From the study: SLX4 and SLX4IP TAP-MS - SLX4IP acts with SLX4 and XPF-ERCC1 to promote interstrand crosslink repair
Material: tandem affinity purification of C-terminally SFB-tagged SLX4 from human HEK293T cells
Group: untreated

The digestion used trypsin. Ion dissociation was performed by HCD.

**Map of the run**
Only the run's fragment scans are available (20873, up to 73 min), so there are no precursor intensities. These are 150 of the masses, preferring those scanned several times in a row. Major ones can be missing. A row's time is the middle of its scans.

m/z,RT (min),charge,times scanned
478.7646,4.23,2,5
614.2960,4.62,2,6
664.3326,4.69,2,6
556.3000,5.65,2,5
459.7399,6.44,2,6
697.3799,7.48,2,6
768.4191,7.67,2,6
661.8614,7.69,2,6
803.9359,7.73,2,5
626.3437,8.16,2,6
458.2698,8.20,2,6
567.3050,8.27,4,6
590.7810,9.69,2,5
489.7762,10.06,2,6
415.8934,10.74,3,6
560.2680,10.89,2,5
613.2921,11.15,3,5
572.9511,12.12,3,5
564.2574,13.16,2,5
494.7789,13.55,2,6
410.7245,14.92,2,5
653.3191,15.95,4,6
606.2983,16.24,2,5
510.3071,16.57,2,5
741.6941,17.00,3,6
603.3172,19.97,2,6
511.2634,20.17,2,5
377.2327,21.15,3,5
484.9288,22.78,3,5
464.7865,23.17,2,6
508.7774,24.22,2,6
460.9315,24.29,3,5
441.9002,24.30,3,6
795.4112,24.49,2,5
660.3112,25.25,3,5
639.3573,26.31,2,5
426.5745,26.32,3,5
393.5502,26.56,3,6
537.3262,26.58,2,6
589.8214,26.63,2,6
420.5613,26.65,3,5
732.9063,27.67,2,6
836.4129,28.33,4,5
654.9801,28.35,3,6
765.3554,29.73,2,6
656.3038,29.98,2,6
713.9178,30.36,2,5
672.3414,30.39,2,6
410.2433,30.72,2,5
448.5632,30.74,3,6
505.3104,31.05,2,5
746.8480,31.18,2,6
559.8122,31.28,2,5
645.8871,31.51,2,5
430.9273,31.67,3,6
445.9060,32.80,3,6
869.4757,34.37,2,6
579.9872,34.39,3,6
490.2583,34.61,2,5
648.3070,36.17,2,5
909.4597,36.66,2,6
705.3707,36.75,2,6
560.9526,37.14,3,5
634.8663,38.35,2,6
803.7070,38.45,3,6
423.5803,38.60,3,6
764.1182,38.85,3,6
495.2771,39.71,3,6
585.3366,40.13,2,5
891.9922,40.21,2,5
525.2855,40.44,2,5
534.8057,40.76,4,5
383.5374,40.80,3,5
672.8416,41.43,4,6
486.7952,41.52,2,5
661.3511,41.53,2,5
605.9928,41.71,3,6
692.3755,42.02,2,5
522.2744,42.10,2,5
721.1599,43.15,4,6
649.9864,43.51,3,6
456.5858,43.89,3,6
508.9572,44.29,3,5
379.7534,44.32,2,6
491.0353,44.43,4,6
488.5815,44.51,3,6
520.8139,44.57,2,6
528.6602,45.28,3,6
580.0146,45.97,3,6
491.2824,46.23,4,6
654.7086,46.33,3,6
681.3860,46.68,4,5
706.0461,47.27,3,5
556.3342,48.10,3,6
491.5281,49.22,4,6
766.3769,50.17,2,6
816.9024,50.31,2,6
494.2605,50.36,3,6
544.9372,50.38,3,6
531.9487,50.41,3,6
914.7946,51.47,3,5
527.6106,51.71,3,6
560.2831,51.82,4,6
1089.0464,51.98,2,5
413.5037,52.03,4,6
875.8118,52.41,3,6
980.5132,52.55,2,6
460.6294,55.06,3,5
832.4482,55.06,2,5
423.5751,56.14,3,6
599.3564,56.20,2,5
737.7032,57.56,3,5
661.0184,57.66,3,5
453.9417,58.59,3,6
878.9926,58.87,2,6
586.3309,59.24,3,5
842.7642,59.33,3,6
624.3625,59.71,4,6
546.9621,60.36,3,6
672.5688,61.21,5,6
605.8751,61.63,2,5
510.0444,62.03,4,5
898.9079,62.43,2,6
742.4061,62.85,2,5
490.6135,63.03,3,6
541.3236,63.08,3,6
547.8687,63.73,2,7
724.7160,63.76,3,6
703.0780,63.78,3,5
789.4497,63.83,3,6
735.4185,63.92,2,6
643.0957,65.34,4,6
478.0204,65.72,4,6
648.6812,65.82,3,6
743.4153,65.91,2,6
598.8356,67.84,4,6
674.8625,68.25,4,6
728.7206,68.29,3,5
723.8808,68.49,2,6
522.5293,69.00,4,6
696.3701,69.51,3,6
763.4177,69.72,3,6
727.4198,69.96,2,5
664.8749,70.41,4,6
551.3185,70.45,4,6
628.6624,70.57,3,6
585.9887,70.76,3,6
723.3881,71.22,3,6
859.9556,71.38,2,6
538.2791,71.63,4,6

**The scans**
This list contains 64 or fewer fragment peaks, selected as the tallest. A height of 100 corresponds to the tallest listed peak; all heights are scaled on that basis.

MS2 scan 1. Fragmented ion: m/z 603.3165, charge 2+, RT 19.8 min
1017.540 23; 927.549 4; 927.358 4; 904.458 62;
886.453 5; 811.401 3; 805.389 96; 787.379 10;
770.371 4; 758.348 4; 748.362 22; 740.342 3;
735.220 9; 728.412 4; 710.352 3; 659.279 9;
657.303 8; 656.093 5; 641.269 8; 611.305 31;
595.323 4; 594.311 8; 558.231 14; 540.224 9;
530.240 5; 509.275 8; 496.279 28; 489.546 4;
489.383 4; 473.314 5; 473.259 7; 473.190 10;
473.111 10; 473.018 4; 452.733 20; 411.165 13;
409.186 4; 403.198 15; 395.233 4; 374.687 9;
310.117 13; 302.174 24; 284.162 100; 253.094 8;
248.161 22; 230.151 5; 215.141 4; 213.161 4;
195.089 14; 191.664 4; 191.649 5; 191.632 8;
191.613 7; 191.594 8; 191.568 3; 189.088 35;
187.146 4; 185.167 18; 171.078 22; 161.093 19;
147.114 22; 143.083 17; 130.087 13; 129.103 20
Identified fragments: 129.103 = y1-H2O+, 130.087 = y1-NH3+, 147.114 = y1+, 161.093 = a2+, 171.078 = b2-H2O+, 185.167 = internal LV-CO, 187.146 = internal TL-CO, 189.088 = b2+, 195.089 = internal GH, 213.161 = internal LV, 215.141 = internal TL, 230.151 = y2-H2O+, 248.161 = y2+, 253.094 = internal HD, 284.162 = b3-H2O+, 302.174 = b3+, 310.117 = internal GHD, 374.687 = y6++, 395.233 = y3+, 403.198 = y7++, 409.186 = internal VGHD, 411.165 = internal GHDT, 452.733 = y8++, 496.279 = y4+, 509.275 = y9++, 594.311 = precursor-H2O++, 595.323 = b6+, 611.305 = y5+, 710.352 = b7+, 748.362 = y6+, 787.379 = y7-H2O+, 805.389 = y7+, 811.401 = b8+, 886.453 = y8-H2O+, 904.458 = y8+, 1017.540 = y9+
Matches: {"STLVGHDTFTK": 0.99}
Source protein: Streptavidin (P22629, Streptomyces avidinii), a common contaminant

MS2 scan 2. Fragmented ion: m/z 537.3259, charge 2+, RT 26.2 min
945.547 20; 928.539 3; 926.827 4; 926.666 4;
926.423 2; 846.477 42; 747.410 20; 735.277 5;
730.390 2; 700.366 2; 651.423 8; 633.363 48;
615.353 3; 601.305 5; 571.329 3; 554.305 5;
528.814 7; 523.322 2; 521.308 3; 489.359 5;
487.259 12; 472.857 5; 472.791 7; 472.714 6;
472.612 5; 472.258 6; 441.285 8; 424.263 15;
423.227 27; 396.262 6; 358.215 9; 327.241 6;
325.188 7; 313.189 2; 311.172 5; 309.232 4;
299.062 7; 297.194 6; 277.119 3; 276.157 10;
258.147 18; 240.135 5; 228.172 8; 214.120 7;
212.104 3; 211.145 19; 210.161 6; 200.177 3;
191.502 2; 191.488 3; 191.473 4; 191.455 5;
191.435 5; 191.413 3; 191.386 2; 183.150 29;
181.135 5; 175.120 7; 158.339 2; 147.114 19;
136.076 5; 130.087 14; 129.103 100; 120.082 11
Identified fragments: 120.082 = imm F, 129.103 = y1-H2O+, 130.087 = y1-NH3+, 147.114 = y1+, 200.177 = a2+, 210.161 = b2-H2O+, 211.145 = b2-NH3+, 212.104 = internal NP, 214.120 = internal VN, 228.172 = b2+, 258.147 = y2-H2O+, 276.157 = y2+, 277.119 = internal FE, 309.232 = b3-H2O+, 311.172 = internal VNP, 313.189 = internal VVN, 325.188 = internal NPL, 327.241 = b3+, 358.215 = internal PLF, 423.227 = y3+, 441.285 = b4+, 472.258 = internal NPLF, 487.259 = internal PLFE, 521.308 = b5-NH3+, 528.814 = precursor-NH3++, 615.353 = y5-H2O+, 633.363 = y5+, 651.423 = b6+, 747.410 = y6+, 846.477 = y7+, 945.547 = y8+
Matches: {"KVVNPLFEK": 0.99}
Source protein: Large ribosomal subunit protein eL8 (RPL7A, P62424)

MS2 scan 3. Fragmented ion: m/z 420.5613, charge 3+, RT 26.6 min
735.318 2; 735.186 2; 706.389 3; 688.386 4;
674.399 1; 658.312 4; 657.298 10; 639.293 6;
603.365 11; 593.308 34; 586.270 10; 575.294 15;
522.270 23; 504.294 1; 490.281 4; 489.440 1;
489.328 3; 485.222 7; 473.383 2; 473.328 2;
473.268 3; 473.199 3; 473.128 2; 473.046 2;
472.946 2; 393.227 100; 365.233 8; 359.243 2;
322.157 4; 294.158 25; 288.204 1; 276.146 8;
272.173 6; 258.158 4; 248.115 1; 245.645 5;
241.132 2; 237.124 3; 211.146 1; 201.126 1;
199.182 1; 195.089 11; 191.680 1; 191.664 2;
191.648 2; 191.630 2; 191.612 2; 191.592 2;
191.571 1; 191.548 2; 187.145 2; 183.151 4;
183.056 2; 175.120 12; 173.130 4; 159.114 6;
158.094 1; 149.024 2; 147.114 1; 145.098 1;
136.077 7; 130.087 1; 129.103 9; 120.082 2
Identified fragments: 136.077 = imm Y, 158.094 = y1-NH3+, 175.120 = y1+, 183.151 = internal PL-CO, 195.089 = b2+, 211.146 = internal PL, 245.645 = b5++, 258.158 = y2-CH4SO+, 276.146 = b3-H2O+, 294.158 = b3+, 322.157 = y2+, 365.233 = a4+, 393.227 = b4+, 485.222 = y3+, 490.281 = b5+, 522.270 = y4-CH4SO+, 586.270 = y4+, 593.308 = y5-CH4SO+, 603.365 = b6+, 639.293 = y5-H2O+, 674.399 = b7+, 706.389 = y6-CH4SO+
Matches: {"HGVVPLATYM(ox)R": 0.99}
Source protein: Large ribosomal subunit protein eL21 (RPL21, P46778)

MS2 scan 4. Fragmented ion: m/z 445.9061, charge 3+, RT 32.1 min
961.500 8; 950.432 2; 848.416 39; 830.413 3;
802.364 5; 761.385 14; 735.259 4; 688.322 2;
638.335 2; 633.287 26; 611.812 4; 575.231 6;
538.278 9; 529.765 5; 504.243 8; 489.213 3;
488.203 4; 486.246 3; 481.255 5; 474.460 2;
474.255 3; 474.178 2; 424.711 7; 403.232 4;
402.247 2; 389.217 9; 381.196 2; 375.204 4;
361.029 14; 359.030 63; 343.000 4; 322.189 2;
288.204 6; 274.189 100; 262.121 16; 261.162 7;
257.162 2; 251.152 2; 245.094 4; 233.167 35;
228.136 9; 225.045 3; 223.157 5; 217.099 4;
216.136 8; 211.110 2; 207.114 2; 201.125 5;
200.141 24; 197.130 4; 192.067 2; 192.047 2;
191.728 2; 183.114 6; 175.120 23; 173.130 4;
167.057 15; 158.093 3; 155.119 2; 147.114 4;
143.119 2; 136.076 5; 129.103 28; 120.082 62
Identified fragments: 120.082 = imm F, 158.093 = y1-NH3+, 173.130 = internal LS-CO, 175.120 = y1+, 183.114 = internal LS-H2O, 200.141 = internal NL-CO, 201.125 = internal LS, 216.136 = internal SK, 228.136 = internal NL, 233.167 = a2+, 257.162 = y2-NH3+, 261.162 = b2+, 262.121 = internal FN, 274.189 = y2+, 375.204 = b3+, 381.196 = y6++, 389.217 = y3+, 424.711 = y7++, 481.255 = y8++, 488.203 = internal KEDD, 504.243 = y4+, 529.765 = y9-NH3++, 538.278 = y9++, 611.812 = y10++, 633.287 = y5+, 761.385 = y6+, 830.413 = y7-H2O+, 848.416 = y7+, 961.500 = y8+
Matches: {"LFNLSKEDDVR": 0.99}
Source protein: Small ribosomal subunit protein eS6 (RPS6, P62753)

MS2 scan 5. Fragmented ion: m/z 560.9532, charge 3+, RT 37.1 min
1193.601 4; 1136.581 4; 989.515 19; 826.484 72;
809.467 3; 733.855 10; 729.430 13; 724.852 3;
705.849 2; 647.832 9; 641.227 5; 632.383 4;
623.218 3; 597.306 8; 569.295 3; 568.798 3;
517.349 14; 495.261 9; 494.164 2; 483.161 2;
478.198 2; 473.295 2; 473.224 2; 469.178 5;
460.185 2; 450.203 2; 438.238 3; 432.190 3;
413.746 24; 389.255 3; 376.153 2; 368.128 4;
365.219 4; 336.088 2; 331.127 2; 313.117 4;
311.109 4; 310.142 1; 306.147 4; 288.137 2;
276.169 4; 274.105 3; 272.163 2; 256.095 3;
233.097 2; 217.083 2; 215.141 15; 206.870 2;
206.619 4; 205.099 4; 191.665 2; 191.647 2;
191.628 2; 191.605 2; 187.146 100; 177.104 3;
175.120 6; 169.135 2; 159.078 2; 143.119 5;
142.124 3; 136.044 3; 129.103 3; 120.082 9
Identified fragments: 120.082 = imm F, 159.078 = internal TG, 175.120 = y1+, 177.104 = internal GF-CO, 187.146 = a2+, 205.099 = internal GF, 215.141 = b2+, 217.083 = internal DT, 256.095 = internal GDT-H2O, 272.163 = b3+, 274.105 = internal GDT, 276.169 = y2+, 288.137 = internal TGF-H2O, 306.147 = internal TGF, 310.142 = internal PPD, 311.109 = internal FM(diox), 331.127 = internal GDTG, 365.219 = y6++, 368.128 = internal GFM(diox), 389.255 = y3+, 413.746 = y7++, 438.238 = internal PPDK, 469.178 = internal TGFM(diox), 495.261 = y8++, 517.349 = y4+, 568.798 = y9++, 569.295 = y9++ isotope, 597.306 = y10++, 632.383 = y5+, 647.832 = y11++, 724.852 = y13-H2O++, 729.430 = y6+, 733.855 = y13++, 826.484 = y7+, 989.515 = y8+, 1136.581 = y9+, 1193.601 = y10+
Matches: {"TLGDTGFM(diox)PPDKITR": 0.90}
Source protein: Serine/threonine-protein phosphatase PGAM5, mitochondrial (PGAM5, Q96HS1)

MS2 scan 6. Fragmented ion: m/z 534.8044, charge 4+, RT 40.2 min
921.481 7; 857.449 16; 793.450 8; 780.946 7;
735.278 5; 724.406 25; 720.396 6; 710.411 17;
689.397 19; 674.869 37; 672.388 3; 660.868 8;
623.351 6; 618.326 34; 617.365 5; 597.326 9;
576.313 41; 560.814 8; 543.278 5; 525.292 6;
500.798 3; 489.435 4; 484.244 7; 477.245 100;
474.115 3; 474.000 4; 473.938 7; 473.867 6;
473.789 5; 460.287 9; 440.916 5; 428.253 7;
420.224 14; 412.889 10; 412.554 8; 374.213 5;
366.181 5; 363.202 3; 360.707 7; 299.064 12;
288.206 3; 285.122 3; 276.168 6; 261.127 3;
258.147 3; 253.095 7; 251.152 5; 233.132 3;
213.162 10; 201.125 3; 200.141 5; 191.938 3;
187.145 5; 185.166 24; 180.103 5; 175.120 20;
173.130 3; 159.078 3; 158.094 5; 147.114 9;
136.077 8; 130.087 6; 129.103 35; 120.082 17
Identified fragments: 158.094 = y1-NH3+, 159.078 = a2+, 175.120 = y1+, 185.166 = internal LV-CO, 200.141 = internal AK, 213.162 = internal LV, 251.152 = internal IH, 253.095 = internal HD, 276.168 = y2+, 363.202 = y3+, 366.181 = internal IHD, 374.213 = b10+++, 412.554 = b11+++, 412.889 = b11+++ isotope, 420.224 = y4+, 428.253 = b4+, 477.245 = y5+, 543.278 = b5+, 560.814 = b10++, 576.313 = y6+, 618.326 = b11++, 674.869 = b12++, 689.397 = y7+, 724.406 = b13++, 780.946 = b14++
Matches: {"DAKLDKAQIHDLVLVGGSTR": 0.99}
Source protein: Heat shock 70 kDa protein 1A (HSPA1A, P0DMV8)

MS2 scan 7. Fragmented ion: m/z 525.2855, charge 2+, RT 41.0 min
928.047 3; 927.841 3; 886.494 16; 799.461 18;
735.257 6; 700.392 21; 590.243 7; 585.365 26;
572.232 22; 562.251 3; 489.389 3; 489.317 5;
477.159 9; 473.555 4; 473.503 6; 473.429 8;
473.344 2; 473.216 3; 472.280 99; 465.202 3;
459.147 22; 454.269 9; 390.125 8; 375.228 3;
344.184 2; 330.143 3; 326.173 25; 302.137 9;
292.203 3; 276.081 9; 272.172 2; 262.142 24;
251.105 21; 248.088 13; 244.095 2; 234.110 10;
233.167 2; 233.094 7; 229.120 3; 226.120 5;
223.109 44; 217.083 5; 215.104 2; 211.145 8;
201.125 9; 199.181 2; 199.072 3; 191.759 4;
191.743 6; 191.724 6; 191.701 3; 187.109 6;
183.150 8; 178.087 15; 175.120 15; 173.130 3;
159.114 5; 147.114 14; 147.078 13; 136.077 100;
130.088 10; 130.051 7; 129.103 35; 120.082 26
Identified fragments: 129.103 = y1-H2O+, 130.088 = y1-NH3+, 136.077 = imm Y, 147.114 = y1+, 159.114 = internal SV-CO, 183.150 = internal IP-CO, 187.109 = internal SV, 201.125 = internal DI-CO, 211.145 = internal IP, 215.104 = internal VD, 223.109 = a2+, 229.120 = internal DI, 233.094 = b2-H2O+, 251.105 = b2+, 262.142 = y2+, 302.137 = internal SVD, 326.173 = internal DIP, 375.228 = y3+, 454.269 = y4-H2O+, 465.202 = b4+, 472.280 = y4+, 585.365 = y5+, 700.392 = y6+, 799.461 = y7+, 886.494 = y8+
Matches: {"YSVDIPLDK": 0.99}
Source protein: Large ribosomal subunit protein eL27 (RPL27, P61353)

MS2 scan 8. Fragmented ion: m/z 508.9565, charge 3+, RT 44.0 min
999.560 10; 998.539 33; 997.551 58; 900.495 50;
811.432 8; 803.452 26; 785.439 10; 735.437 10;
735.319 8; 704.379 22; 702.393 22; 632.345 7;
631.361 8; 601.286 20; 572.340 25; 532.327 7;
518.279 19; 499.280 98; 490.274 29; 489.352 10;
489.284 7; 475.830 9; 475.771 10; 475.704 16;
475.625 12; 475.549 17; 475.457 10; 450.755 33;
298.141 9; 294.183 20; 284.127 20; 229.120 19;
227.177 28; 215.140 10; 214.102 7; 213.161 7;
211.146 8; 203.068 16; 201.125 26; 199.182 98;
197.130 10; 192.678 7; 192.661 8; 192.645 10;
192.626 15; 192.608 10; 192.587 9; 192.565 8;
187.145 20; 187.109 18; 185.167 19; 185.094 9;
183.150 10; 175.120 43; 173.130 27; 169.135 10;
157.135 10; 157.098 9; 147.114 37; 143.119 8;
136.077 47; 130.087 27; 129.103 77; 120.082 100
Identified fragments: 120.082 = imm F, 129.103 = y1-H2O+, 130.087 = y1-NH3+, 147.114 = y1+, 169.135 = internal VP-CO, 173.130 = internal IS-CO, 187.109 = internal SV, 197.130 = internal VP, 199.182 = a2+, 201.125 = internal IS, 203.068 = internal DS, 227.177 = b2+, 229.120 = internal LD, 294.183 = y2+, 450.755 = y8++, 490.274 = y9-H2O++, 499.280 = y9++, 518.279 = y4+, 631.361 = y5+, 702.393 = y6+, 785.439 = y7-H2O+, 803.452 = y7+, 900.495 = y8+, 997.551 = y9+
Matches: {"LLDSVPPTAISHFK": 0.99}
Source protein: Nucleolar RNA helicase 2 (DDX21, Q9NR30)

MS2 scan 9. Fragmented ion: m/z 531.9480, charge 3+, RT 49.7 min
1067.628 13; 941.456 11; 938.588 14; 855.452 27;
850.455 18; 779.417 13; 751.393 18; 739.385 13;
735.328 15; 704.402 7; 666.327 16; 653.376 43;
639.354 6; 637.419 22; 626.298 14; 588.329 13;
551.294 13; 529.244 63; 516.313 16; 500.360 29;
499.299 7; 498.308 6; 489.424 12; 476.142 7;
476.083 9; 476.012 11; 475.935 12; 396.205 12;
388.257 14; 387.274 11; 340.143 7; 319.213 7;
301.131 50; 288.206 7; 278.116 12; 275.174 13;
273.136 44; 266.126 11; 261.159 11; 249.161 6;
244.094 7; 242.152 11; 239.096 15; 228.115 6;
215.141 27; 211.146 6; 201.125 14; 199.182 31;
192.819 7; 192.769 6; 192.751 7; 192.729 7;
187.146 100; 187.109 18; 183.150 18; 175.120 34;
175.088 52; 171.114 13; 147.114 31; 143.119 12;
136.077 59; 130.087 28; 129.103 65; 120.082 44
Identified fragments: 129.103 = y1-H2O+, 130.087 = y1-NH3+, 136.077 = imm Y, 147.114 = y1+, 201.125 = y2-NH3+, 242.152 = internal LGA, 273.136 = a2+, 275.174 = y3+, 301.131 = b2+, 388.257 = y4+, 396.205 = b3-H2O+, 516.313 = y5+, 529.244 = b4+, 626.298 = b5+, 653.376 = y6+, 739.385 = b6+, 855.452 = y7+, 941.456 = b7+
Matches: {"HYLDPLW(ox)HQLGAK": 0.90}
Source protein: DNA repair endonuclease XPF (ERCC4, Q92889)

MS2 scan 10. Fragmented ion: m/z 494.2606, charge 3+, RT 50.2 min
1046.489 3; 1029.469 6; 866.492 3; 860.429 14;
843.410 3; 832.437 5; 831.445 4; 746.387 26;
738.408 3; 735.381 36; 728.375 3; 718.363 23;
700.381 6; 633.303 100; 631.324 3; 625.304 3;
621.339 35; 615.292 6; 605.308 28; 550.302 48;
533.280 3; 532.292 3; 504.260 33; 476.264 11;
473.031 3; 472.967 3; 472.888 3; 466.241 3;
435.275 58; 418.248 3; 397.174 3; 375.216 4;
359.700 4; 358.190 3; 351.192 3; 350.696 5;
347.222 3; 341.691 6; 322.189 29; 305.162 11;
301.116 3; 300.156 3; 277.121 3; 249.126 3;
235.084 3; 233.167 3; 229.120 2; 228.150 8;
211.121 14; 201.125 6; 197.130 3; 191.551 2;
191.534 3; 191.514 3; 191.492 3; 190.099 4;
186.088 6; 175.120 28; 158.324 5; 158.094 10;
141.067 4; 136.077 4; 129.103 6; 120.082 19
Identified fragments: 120.082 = imm F, 158.094 = y1-NH3+, 175.120 = y1+, 186.088 = internal NA, 201.125 = internal DL-CO, 211.121 = b2-NH3+, 228.150 = b2+, 229.120 = internal DL, 249.126 = internal FE-CO, 277.121 = internal FE, 300.156 = internal ADL, 301.116 = internal NAD, 305.162 = y2-NH3+, 322.189 = y2+, 347.222 = a3+, 358.190 = b3-NH3+, 375.216 = b3+, 418.248 = y3-NH3+, 435.275 = y3+, 466.241 = b8++, 476.264 = a4+, 504.260 = b4+, 532.292 = y4-H2O+, 533.280 = y4-NH3+, 550.302 = y4+, 605.308 = a5+, 615.292 = b5-H2O+, 621.339 = y5+, 633.303 = b5+, 718.363 = y6-NH3+, 728.375 = b6-H2O+, 735.381 = y6+, 746.387 = b6+, 831.445 = y7-NH3+, 832.437 = a7+, 843.410 = b7-NH3+, 860.429 = b7+, 1029.469 = b9-NH3+, 1046.489 = b9+
Matches: {"ARFEELNADLFR": 0.99}
Source protein: Heat shock cognate 71 kDa protein (HSPA8, P11142) (or a close relative)

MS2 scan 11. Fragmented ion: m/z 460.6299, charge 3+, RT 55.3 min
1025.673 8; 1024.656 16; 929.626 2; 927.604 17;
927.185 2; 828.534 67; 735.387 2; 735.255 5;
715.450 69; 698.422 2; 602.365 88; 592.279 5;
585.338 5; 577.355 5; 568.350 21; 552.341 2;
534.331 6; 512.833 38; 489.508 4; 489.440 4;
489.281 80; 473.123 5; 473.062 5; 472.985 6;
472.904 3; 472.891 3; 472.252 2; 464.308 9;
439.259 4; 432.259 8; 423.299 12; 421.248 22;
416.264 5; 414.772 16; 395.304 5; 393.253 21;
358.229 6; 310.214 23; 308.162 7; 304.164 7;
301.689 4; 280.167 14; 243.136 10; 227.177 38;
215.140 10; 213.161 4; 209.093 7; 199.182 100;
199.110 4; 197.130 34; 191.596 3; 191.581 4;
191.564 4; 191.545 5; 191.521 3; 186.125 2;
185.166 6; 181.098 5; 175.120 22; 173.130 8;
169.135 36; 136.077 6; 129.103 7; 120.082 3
Identified fragments: 169.135 = internal PV-CO, 175.120 = y1+, 185.166 = internal VL-CO, 186.125 = internal GK, 197.130 = internal PV, 199.182 = a2+, 213.161 = internal VL, 215.140 = internal LE-CO, 227.177 = b2+, 243.136 = internal LE, 301.689 = y5++, 304.164 = y2+, 310.214 = internal PVL, 358.229 = y6++, 414.772 = y7++, 423.299 = internal PVLL, 432.259 = y3+, 439.259 = internal LEPV, 464.308 = y8++, 472.252 = y4-NH3+, 489.281 = y4+, 512.833 = y9++, 534.331 = b5-H2O+, 552.341 = b5+, 568.350 = y10-H2O++, 577.355 = y10++, 585.338 = y5-NH3+, 602.365 = y5+, 698.422 = y6-NH3+, 715.450 = y6+, 828.534 = y7+, 927.604 = y8+, 1024.656 = y9+
Matches: {"LLEPVLLLGKER": 0.99}
Source protein: Small ribosomal subunit protein uS9 (RPS16, P62249)

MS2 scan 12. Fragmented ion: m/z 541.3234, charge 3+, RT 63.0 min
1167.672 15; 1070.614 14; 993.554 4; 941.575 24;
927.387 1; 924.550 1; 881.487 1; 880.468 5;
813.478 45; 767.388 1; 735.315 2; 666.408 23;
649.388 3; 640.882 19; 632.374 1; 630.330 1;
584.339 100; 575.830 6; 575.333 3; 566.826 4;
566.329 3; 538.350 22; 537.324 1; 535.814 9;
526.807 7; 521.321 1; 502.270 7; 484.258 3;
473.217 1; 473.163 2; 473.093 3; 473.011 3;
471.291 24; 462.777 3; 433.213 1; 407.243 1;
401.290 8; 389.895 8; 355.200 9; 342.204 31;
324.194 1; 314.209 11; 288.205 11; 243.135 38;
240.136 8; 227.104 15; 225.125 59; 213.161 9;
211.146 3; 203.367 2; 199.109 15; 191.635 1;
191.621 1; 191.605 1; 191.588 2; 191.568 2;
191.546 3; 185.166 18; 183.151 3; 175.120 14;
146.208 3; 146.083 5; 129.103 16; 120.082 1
Identified fragments: 120.082 = imm F, 175.120 = y1+, 183.151 = internal IP-CO, 185.166 = internal LV-CO, 199.109 = internal PE-CO, 211.146 = internal IP, 213.161 = internal LV, 225.125 = b2-H2O+, 227.104 = internal PE, 243.135 = b2+, 288.205 = y2+, 314.209 = a3+, 324.194 = b3-H2O+, 342.204 = b3+, 355.200 = internal PEK, 401.290 = y3+, 407.243 = y6++, 462.777 = y7-NH3++, 471.291 = y7++, 502.270 = internal PEKF, 521.321 = y4-NH3+, 526.807 = y8-H2O++, 535.814 = y8++, 538.350 = y4+, 575.333 = y9-H2O++, 575.830 = y9-NH3++, 584.339 = y9++, 630.330 = internal PEKFQ, 632.374 = y10-NH3++, 640.882 = y10++, 649.388 = y5-NH3+, 666.408 = y5+, 767.388 = internal PEKFQH, 813.478 = y6+, 924.550 = y7-NH3+, 941.575 = y7+, 1070.614 = y8+, 1167.672 = y9+
Matches: {"(ac)-SLVIPEKFQHILR": 0.99}
Source protein: Small ribosomal subunit protein uS13 (RPS18, P62269)

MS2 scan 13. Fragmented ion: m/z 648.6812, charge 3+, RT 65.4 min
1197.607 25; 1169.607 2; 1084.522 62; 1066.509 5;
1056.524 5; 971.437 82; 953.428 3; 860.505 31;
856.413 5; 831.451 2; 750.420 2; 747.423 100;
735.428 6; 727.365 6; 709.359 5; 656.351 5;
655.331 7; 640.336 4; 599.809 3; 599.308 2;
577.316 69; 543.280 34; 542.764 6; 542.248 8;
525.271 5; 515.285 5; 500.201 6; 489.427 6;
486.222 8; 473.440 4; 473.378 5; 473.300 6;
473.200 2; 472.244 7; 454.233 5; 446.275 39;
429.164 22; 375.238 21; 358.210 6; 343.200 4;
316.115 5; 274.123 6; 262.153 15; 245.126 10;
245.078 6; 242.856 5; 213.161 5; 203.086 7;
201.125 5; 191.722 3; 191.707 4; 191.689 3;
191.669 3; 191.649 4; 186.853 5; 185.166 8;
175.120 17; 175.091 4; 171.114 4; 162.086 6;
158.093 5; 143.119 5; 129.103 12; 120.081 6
Identified fragments: 143.119 = internal VA-CO, 158.093 = y1-NH3+, 171.114 = internal VA, 175.091 = internal AM-CO, 175.120 = y1+, 185.166 = internal LV-CO, 201.125 = internal LS, 203.086 = internal AM, 213.161 = internal LV, 245.078 = internal DE, 245.126 = y2-NH3+, 262.153 = y2+, 274.123 = internal AMA, 316.115 = internal DEA, 343.200 = b3+, 358.210 = y3-NH3+, 375.238 = y3+, 429.164 = internal PSED, 446.275 = y4+, 454.233 = b4-H2O+, 472.244 = b4+, 486.222 = b9++, 515.285 = a5+, 525.271 = b5-H2O+, 542.248 = internal PSEDL, 542.764 = b10++, 543.280 = b5+, 577.316 = y5+, 599.308 = b11++, 599.809 = b11++ isotope, 640.336 = b6+, 655.331 = internal PSEDLL, 709.359 = b7-H2O+, 727.365 = b7+, 747.423 = y7+, 856.413 = b8+, 860.505 = y8+, 953.428 = b9-H2O+, 971.437 = b9+, 1056.524 = a10+, 1066.509 = b10-H2O+, 1084.522 = b10+, 1169.607 = a11+, 1197.607 = b11+
Matches: {"KVDEAPSEDLLVAMALSR": 0.99}
Source protein: Structure-specific endonuclease subunit SLX4 (SLX4, Q8IY92)

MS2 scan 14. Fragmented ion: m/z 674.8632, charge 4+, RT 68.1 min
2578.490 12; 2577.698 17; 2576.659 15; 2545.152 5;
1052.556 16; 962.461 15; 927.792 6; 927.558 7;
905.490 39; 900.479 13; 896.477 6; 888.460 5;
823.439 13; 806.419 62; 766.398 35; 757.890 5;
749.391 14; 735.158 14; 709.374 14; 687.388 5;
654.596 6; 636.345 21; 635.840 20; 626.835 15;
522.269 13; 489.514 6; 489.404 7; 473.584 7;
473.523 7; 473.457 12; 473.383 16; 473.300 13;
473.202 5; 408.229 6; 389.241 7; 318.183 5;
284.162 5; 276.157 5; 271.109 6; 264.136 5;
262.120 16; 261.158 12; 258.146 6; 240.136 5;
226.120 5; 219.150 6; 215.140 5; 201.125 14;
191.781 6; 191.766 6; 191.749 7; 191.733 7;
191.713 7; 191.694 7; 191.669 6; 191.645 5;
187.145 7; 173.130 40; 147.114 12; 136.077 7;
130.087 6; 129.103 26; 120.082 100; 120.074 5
Identified fragments: 120.082 = imm F, 129.103 = y1-H2O+, 130.087 = y1-NH3+, 147.114 = y1+, 240.136 = b2-NH3+, 261.158 = y2+, 262.120 = internal FN, 318.183 = y5++, 408.229 = y3+, 522.269 = y4+, 626.835 = b12-H2O++, 635.840 = b12++, 636.345 = b12++ isotope, 709.374 = b13++, 749.391 = y6+, 757.890 = b14-NH3++, 766.398 = b14++, 806.419 = y7+, 888.460 = y8-NH3+, 896.477 = b16++, 900.479 = b8+, 905.490 = y8+, 1052.556 = y9+
Matches: {"KQKVEGTEPTTAFNLFVGNLNFNK": 0.99}
Source protein: Nucleolin (NCL, P19338)

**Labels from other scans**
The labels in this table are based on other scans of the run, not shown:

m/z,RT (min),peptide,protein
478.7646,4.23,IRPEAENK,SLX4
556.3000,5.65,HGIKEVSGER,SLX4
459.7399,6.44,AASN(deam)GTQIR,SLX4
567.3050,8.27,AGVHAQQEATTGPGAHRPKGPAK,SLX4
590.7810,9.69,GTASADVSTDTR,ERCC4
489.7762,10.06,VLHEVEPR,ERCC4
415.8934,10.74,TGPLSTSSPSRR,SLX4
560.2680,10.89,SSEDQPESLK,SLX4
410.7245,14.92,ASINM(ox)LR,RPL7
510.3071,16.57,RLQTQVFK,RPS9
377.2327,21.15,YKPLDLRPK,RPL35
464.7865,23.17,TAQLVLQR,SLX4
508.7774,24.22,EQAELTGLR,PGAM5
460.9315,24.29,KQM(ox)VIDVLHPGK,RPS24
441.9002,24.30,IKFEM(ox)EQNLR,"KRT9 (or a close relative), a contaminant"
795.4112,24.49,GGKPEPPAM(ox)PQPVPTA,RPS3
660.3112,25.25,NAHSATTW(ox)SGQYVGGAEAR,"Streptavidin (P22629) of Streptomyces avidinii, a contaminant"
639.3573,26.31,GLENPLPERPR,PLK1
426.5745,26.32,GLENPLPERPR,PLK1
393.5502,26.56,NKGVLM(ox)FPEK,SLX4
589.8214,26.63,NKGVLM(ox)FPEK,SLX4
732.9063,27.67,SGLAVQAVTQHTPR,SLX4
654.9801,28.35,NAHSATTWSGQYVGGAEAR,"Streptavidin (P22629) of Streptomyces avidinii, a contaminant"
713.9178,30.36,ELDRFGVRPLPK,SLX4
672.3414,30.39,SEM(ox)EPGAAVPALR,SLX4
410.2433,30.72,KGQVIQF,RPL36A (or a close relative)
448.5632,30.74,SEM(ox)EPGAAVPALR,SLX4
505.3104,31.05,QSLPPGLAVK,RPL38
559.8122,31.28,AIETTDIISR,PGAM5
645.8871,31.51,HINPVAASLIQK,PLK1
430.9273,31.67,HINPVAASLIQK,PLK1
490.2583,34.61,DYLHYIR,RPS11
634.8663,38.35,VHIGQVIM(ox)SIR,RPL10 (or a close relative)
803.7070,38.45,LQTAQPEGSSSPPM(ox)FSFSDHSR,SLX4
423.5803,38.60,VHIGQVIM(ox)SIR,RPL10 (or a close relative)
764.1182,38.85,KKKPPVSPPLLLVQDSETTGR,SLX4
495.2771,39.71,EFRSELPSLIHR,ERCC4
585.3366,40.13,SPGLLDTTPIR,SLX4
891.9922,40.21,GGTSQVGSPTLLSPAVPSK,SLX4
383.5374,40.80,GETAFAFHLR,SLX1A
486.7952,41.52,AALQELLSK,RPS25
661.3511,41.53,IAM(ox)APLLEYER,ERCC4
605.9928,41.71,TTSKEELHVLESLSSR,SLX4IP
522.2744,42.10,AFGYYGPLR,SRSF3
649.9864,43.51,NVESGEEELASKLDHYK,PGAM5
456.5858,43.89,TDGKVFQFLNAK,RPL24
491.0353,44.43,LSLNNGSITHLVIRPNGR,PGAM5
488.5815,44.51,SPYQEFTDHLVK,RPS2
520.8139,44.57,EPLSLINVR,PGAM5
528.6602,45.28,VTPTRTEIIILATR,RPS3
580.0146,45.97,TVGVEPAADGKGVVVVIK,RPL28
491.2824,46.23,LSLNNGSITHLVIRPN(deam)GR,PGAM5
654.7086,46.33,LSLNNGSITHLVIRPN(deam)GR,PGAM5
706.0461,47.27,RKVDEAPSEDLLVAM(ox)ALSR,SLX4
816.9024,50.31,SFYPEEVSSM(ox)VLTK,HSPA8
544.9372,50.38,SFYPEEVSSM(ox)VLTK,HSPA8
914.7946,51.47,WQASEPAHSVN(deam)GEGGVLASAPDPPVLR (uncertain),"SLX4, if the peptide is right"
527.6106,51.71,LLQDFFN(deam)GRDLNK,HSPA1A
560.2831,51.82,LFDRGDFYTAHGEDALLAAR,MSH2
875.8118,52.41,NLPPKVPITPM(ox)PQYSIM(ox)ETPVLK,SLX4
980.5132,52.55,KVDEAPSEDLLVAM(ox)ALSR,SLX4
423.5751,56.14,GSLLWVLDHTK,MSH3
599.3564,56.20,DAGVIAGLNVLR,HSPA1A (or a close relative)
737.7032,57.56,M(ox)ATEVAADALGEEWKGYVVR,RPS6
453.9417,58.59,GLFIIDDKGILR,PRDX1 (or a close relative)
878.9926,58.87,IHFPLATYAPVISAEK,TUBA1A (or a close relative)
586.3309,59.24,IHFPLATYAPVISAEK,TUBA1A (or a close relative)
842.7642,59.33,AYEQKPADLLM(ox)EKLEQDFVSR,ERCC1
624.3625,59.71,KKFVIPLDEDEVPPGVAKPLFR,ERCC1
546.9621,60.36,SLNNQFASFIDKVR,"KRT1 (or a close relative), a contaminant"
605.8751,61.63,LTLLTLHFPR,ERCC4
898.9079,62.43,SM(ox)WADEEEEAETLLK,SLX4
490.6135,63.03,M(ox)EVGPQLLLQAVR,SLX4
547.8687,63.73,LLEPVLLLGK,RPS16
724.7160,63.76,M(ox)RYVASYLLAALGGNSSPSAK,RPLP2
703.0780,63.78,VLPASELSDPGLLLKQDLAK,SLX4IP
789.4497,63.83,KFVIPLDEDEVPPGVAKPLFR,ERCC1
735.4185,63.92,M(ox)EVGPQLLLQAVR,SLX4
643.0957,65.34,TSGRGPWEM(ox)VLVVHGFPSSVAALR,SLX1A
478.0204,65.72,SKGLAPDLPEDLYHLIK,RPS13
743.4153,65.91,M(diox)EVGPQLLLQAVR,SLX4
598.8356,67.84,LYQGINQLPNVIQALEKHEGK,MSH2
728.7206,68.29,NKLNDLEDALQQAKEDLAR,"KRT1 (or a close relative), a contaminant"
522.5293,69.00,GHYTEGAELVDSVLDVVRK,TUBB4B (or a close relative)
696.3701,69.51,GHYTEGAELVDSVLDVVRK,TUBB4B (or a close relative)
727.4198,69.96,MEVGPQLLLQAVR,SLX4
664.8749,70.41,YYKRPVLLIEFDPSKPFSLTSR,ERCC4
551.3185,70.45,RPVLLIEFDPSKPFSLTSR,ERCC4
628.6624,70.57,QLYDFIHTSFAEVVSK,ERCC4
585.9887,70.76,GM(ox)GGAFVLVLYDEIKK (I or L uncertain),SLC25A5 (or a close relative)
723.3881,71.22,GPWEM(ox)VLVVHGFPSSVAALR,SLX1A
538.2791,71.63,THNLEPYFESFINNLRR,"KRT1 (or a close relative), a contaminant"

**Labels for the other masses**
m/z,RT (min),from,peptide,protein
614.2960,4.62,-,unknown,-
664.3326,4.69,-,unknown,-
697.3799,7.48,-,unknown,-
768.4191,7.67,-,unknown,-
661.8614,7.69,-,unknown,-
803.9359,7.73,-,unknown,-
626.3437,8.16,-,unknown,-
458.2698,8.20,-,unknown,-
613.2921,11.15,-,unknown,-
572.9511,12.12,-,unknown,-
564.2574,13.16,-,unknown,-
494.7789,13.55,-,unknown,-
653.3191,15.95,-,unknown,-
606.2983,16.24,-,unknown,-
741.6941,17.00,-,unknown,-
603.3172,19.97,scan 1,STLVGHDTFTK,"Streptavidin (P22629) of Streptomyces avidinii, a contaminant"
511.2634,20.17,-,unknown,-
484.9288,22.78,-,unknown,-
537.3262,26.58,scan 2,KVVNPLFEK,RPL7A
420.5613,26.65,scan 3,HGVVPLATYM(ox)R,RPL21
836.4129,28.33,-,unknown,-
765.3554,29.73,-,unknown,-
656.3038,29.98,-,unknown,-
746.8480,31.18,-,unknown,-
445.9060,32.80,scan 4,LFNLSKEDDVR,RPS6
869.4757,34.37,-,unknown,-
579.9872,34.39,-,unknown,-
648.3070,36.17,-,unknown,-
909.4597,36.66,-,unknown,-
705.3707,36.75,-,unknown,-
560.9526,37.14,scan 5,TLGDTGFM(diox)PPDKITR,PGAM5
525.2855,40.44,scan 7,YSVDIPLDK,RPL27
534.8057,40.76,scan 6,DAKLDKAQIHDLVLVGGSTR,HSPA1A
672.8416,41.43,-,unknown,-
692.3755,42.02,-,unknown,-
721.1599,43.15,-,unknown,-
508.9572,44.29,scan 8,LLDSVPPTAISHFK,DDX21
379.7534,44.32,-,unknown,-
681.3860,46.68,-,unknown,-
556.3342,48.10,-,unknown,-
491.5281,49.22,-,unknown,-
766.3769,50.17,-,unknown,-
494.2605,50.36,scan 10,ARFEELNADLFR,HSPA8 (or a close relative)
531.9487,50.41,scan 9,HYLDPLW(ox)HQLGAK,ERCC4
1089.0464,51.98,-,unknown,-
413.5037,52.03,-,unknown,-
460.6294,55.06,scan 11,LLEPVLLLGKER,RPS16
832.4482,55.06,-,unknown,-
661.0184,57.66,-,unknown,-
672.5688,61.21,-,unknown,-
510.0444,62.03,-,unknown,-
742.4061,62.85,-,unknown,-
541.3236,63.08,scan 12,(ac)-SLVIPEKFQHILR,RPS18
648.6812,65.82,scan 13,KVDEAPSEDLLVAMALSR,SLX4
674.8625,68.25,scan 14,KQKVEGTEPTTAFNLFVGNLNFNK,NCL
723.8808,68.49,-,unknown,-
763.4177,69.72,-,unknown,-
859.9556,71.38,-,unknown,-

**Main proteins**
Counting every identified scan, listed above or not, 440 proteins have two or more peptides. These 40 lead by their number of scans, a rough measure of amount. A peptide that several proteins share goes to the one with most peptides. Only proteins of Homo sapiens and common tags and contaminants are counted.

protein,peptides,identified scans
"Structure-specific endonuclease subunit SLX4 (SLX4, Q8IY92)",135,1216
"DNA repair endonuclease XPF (ERCC4, Q92889)",53,242
"Heat shock cognate 71 kDa protein (HSPA8, P11142)",33,168
"Serine/threonine-protein phosphatase PGAM5, mitochondrial (PGAM5, Q96HS1)",25,166
"Heat shock 70 kDa protein 1A (HSPA1A, P0DMV8)",34,157
"DNA mismatch repair protein Msh2 (MSH2, P43246)",50,156
"Serine/threonine-protein kinase PLK1 (PLK1, P53350)",41,154
"Structure-specific endonuclease subunit SLX1 (SLX1A, Q9BQ83)",14,149
"DNA excision repair protein ERCC-1 (ERCC1, P07992)",15,139
"DNA mismatch repair protein Msh3 (MSH3, P20585)",48,132
"DNA mismatch repair protein Msh6 (MSH6, P52701)",49,125
"Keratin, type II cytoskeletal 1 (KRT1, P04264), a common contaminant",34,110
"ADP/ATP translocase 2 (SLC25A5, P05141)",21,90
"Tubulin beta-4B chain (TUBB4B, P68371)",18,86
"Endoplasmic reticulum chaperone BiP (HSPA5, P11021)",35,84
"Small ribosomal subunit protein uS3 (RPS3, P23396)",24,84
"Heterogeneous nuclear ribonucleoprotein U (HNRNPU, Q00839)",30,75
"Serine protease 1 (PRSS1, P00760, Bos taurus), a common contaminant",15,75
"Small ribosomal subunit protein uS9 (RPS16, P62249)",17,73
"Large ribosomal subunit protein uL4 (RPL4, P36578)",28,70
"Small ribosomal subunit protein eS4, X isoform (RPS4X, P62701)",24,65
"Regulator of telomere elongation helicase 1 (RTEL1, Q9NZ71)",33,63
"Keratin, type I cytoskeletal 10 (KRT10, P13645), a common contaminant",24,63
"Small ribosomal subunit protein uS4 (RPS9, P46781)",22,63
"Small ribosomal subunit protein uS15 (RPS13, P62277)",17,63
"Ubiquitin-ribosomal protein eL40 fusion protein (UBA52, P62987) (or a close relative)",9,63
"Protein SLX4IP (SLX4IP, Q5VYV7)",18,62
"Large ribosomal subunit protein uL30 (RPL7, P18124)",20,59
"Telomeric repeat-binding factor 2 (TERF2, Q15554)",23,58
"Tubulin alpha-1A chain (TUBA1A, Q71U36) (or a close relative)",13,58
"Structure-specific endonuclease subunit EME1 (EME1, Q96AY2)",22,57
"Small ribosomal subunit protein eS6 (RPS6, P62753)",14,57
"Small ribosomal subunit protein uS13 (RPS18, P62269)",18,56
"Large ribosomal subunit protein eL8 (RPL7A, P62424)",15,55
"Elongation factor 1-alpha 1 (EEF1A1, P68104) (or a close relative)",17,54
"Nucleolin (NCL, P19338)",26,53
"Small ribosomal subunit protein eS1 (RPS3A, P61247)",21,53
"Keratin, type I cytoskeletal 9 (KRT9, P35527), a common contaminant",19,53
"Small ribosomal subunit protein eS8 (RPS8, P62241)",13,50
"Streptavidin (P22629, Streptomyces avidinii), a common contaminant",5,50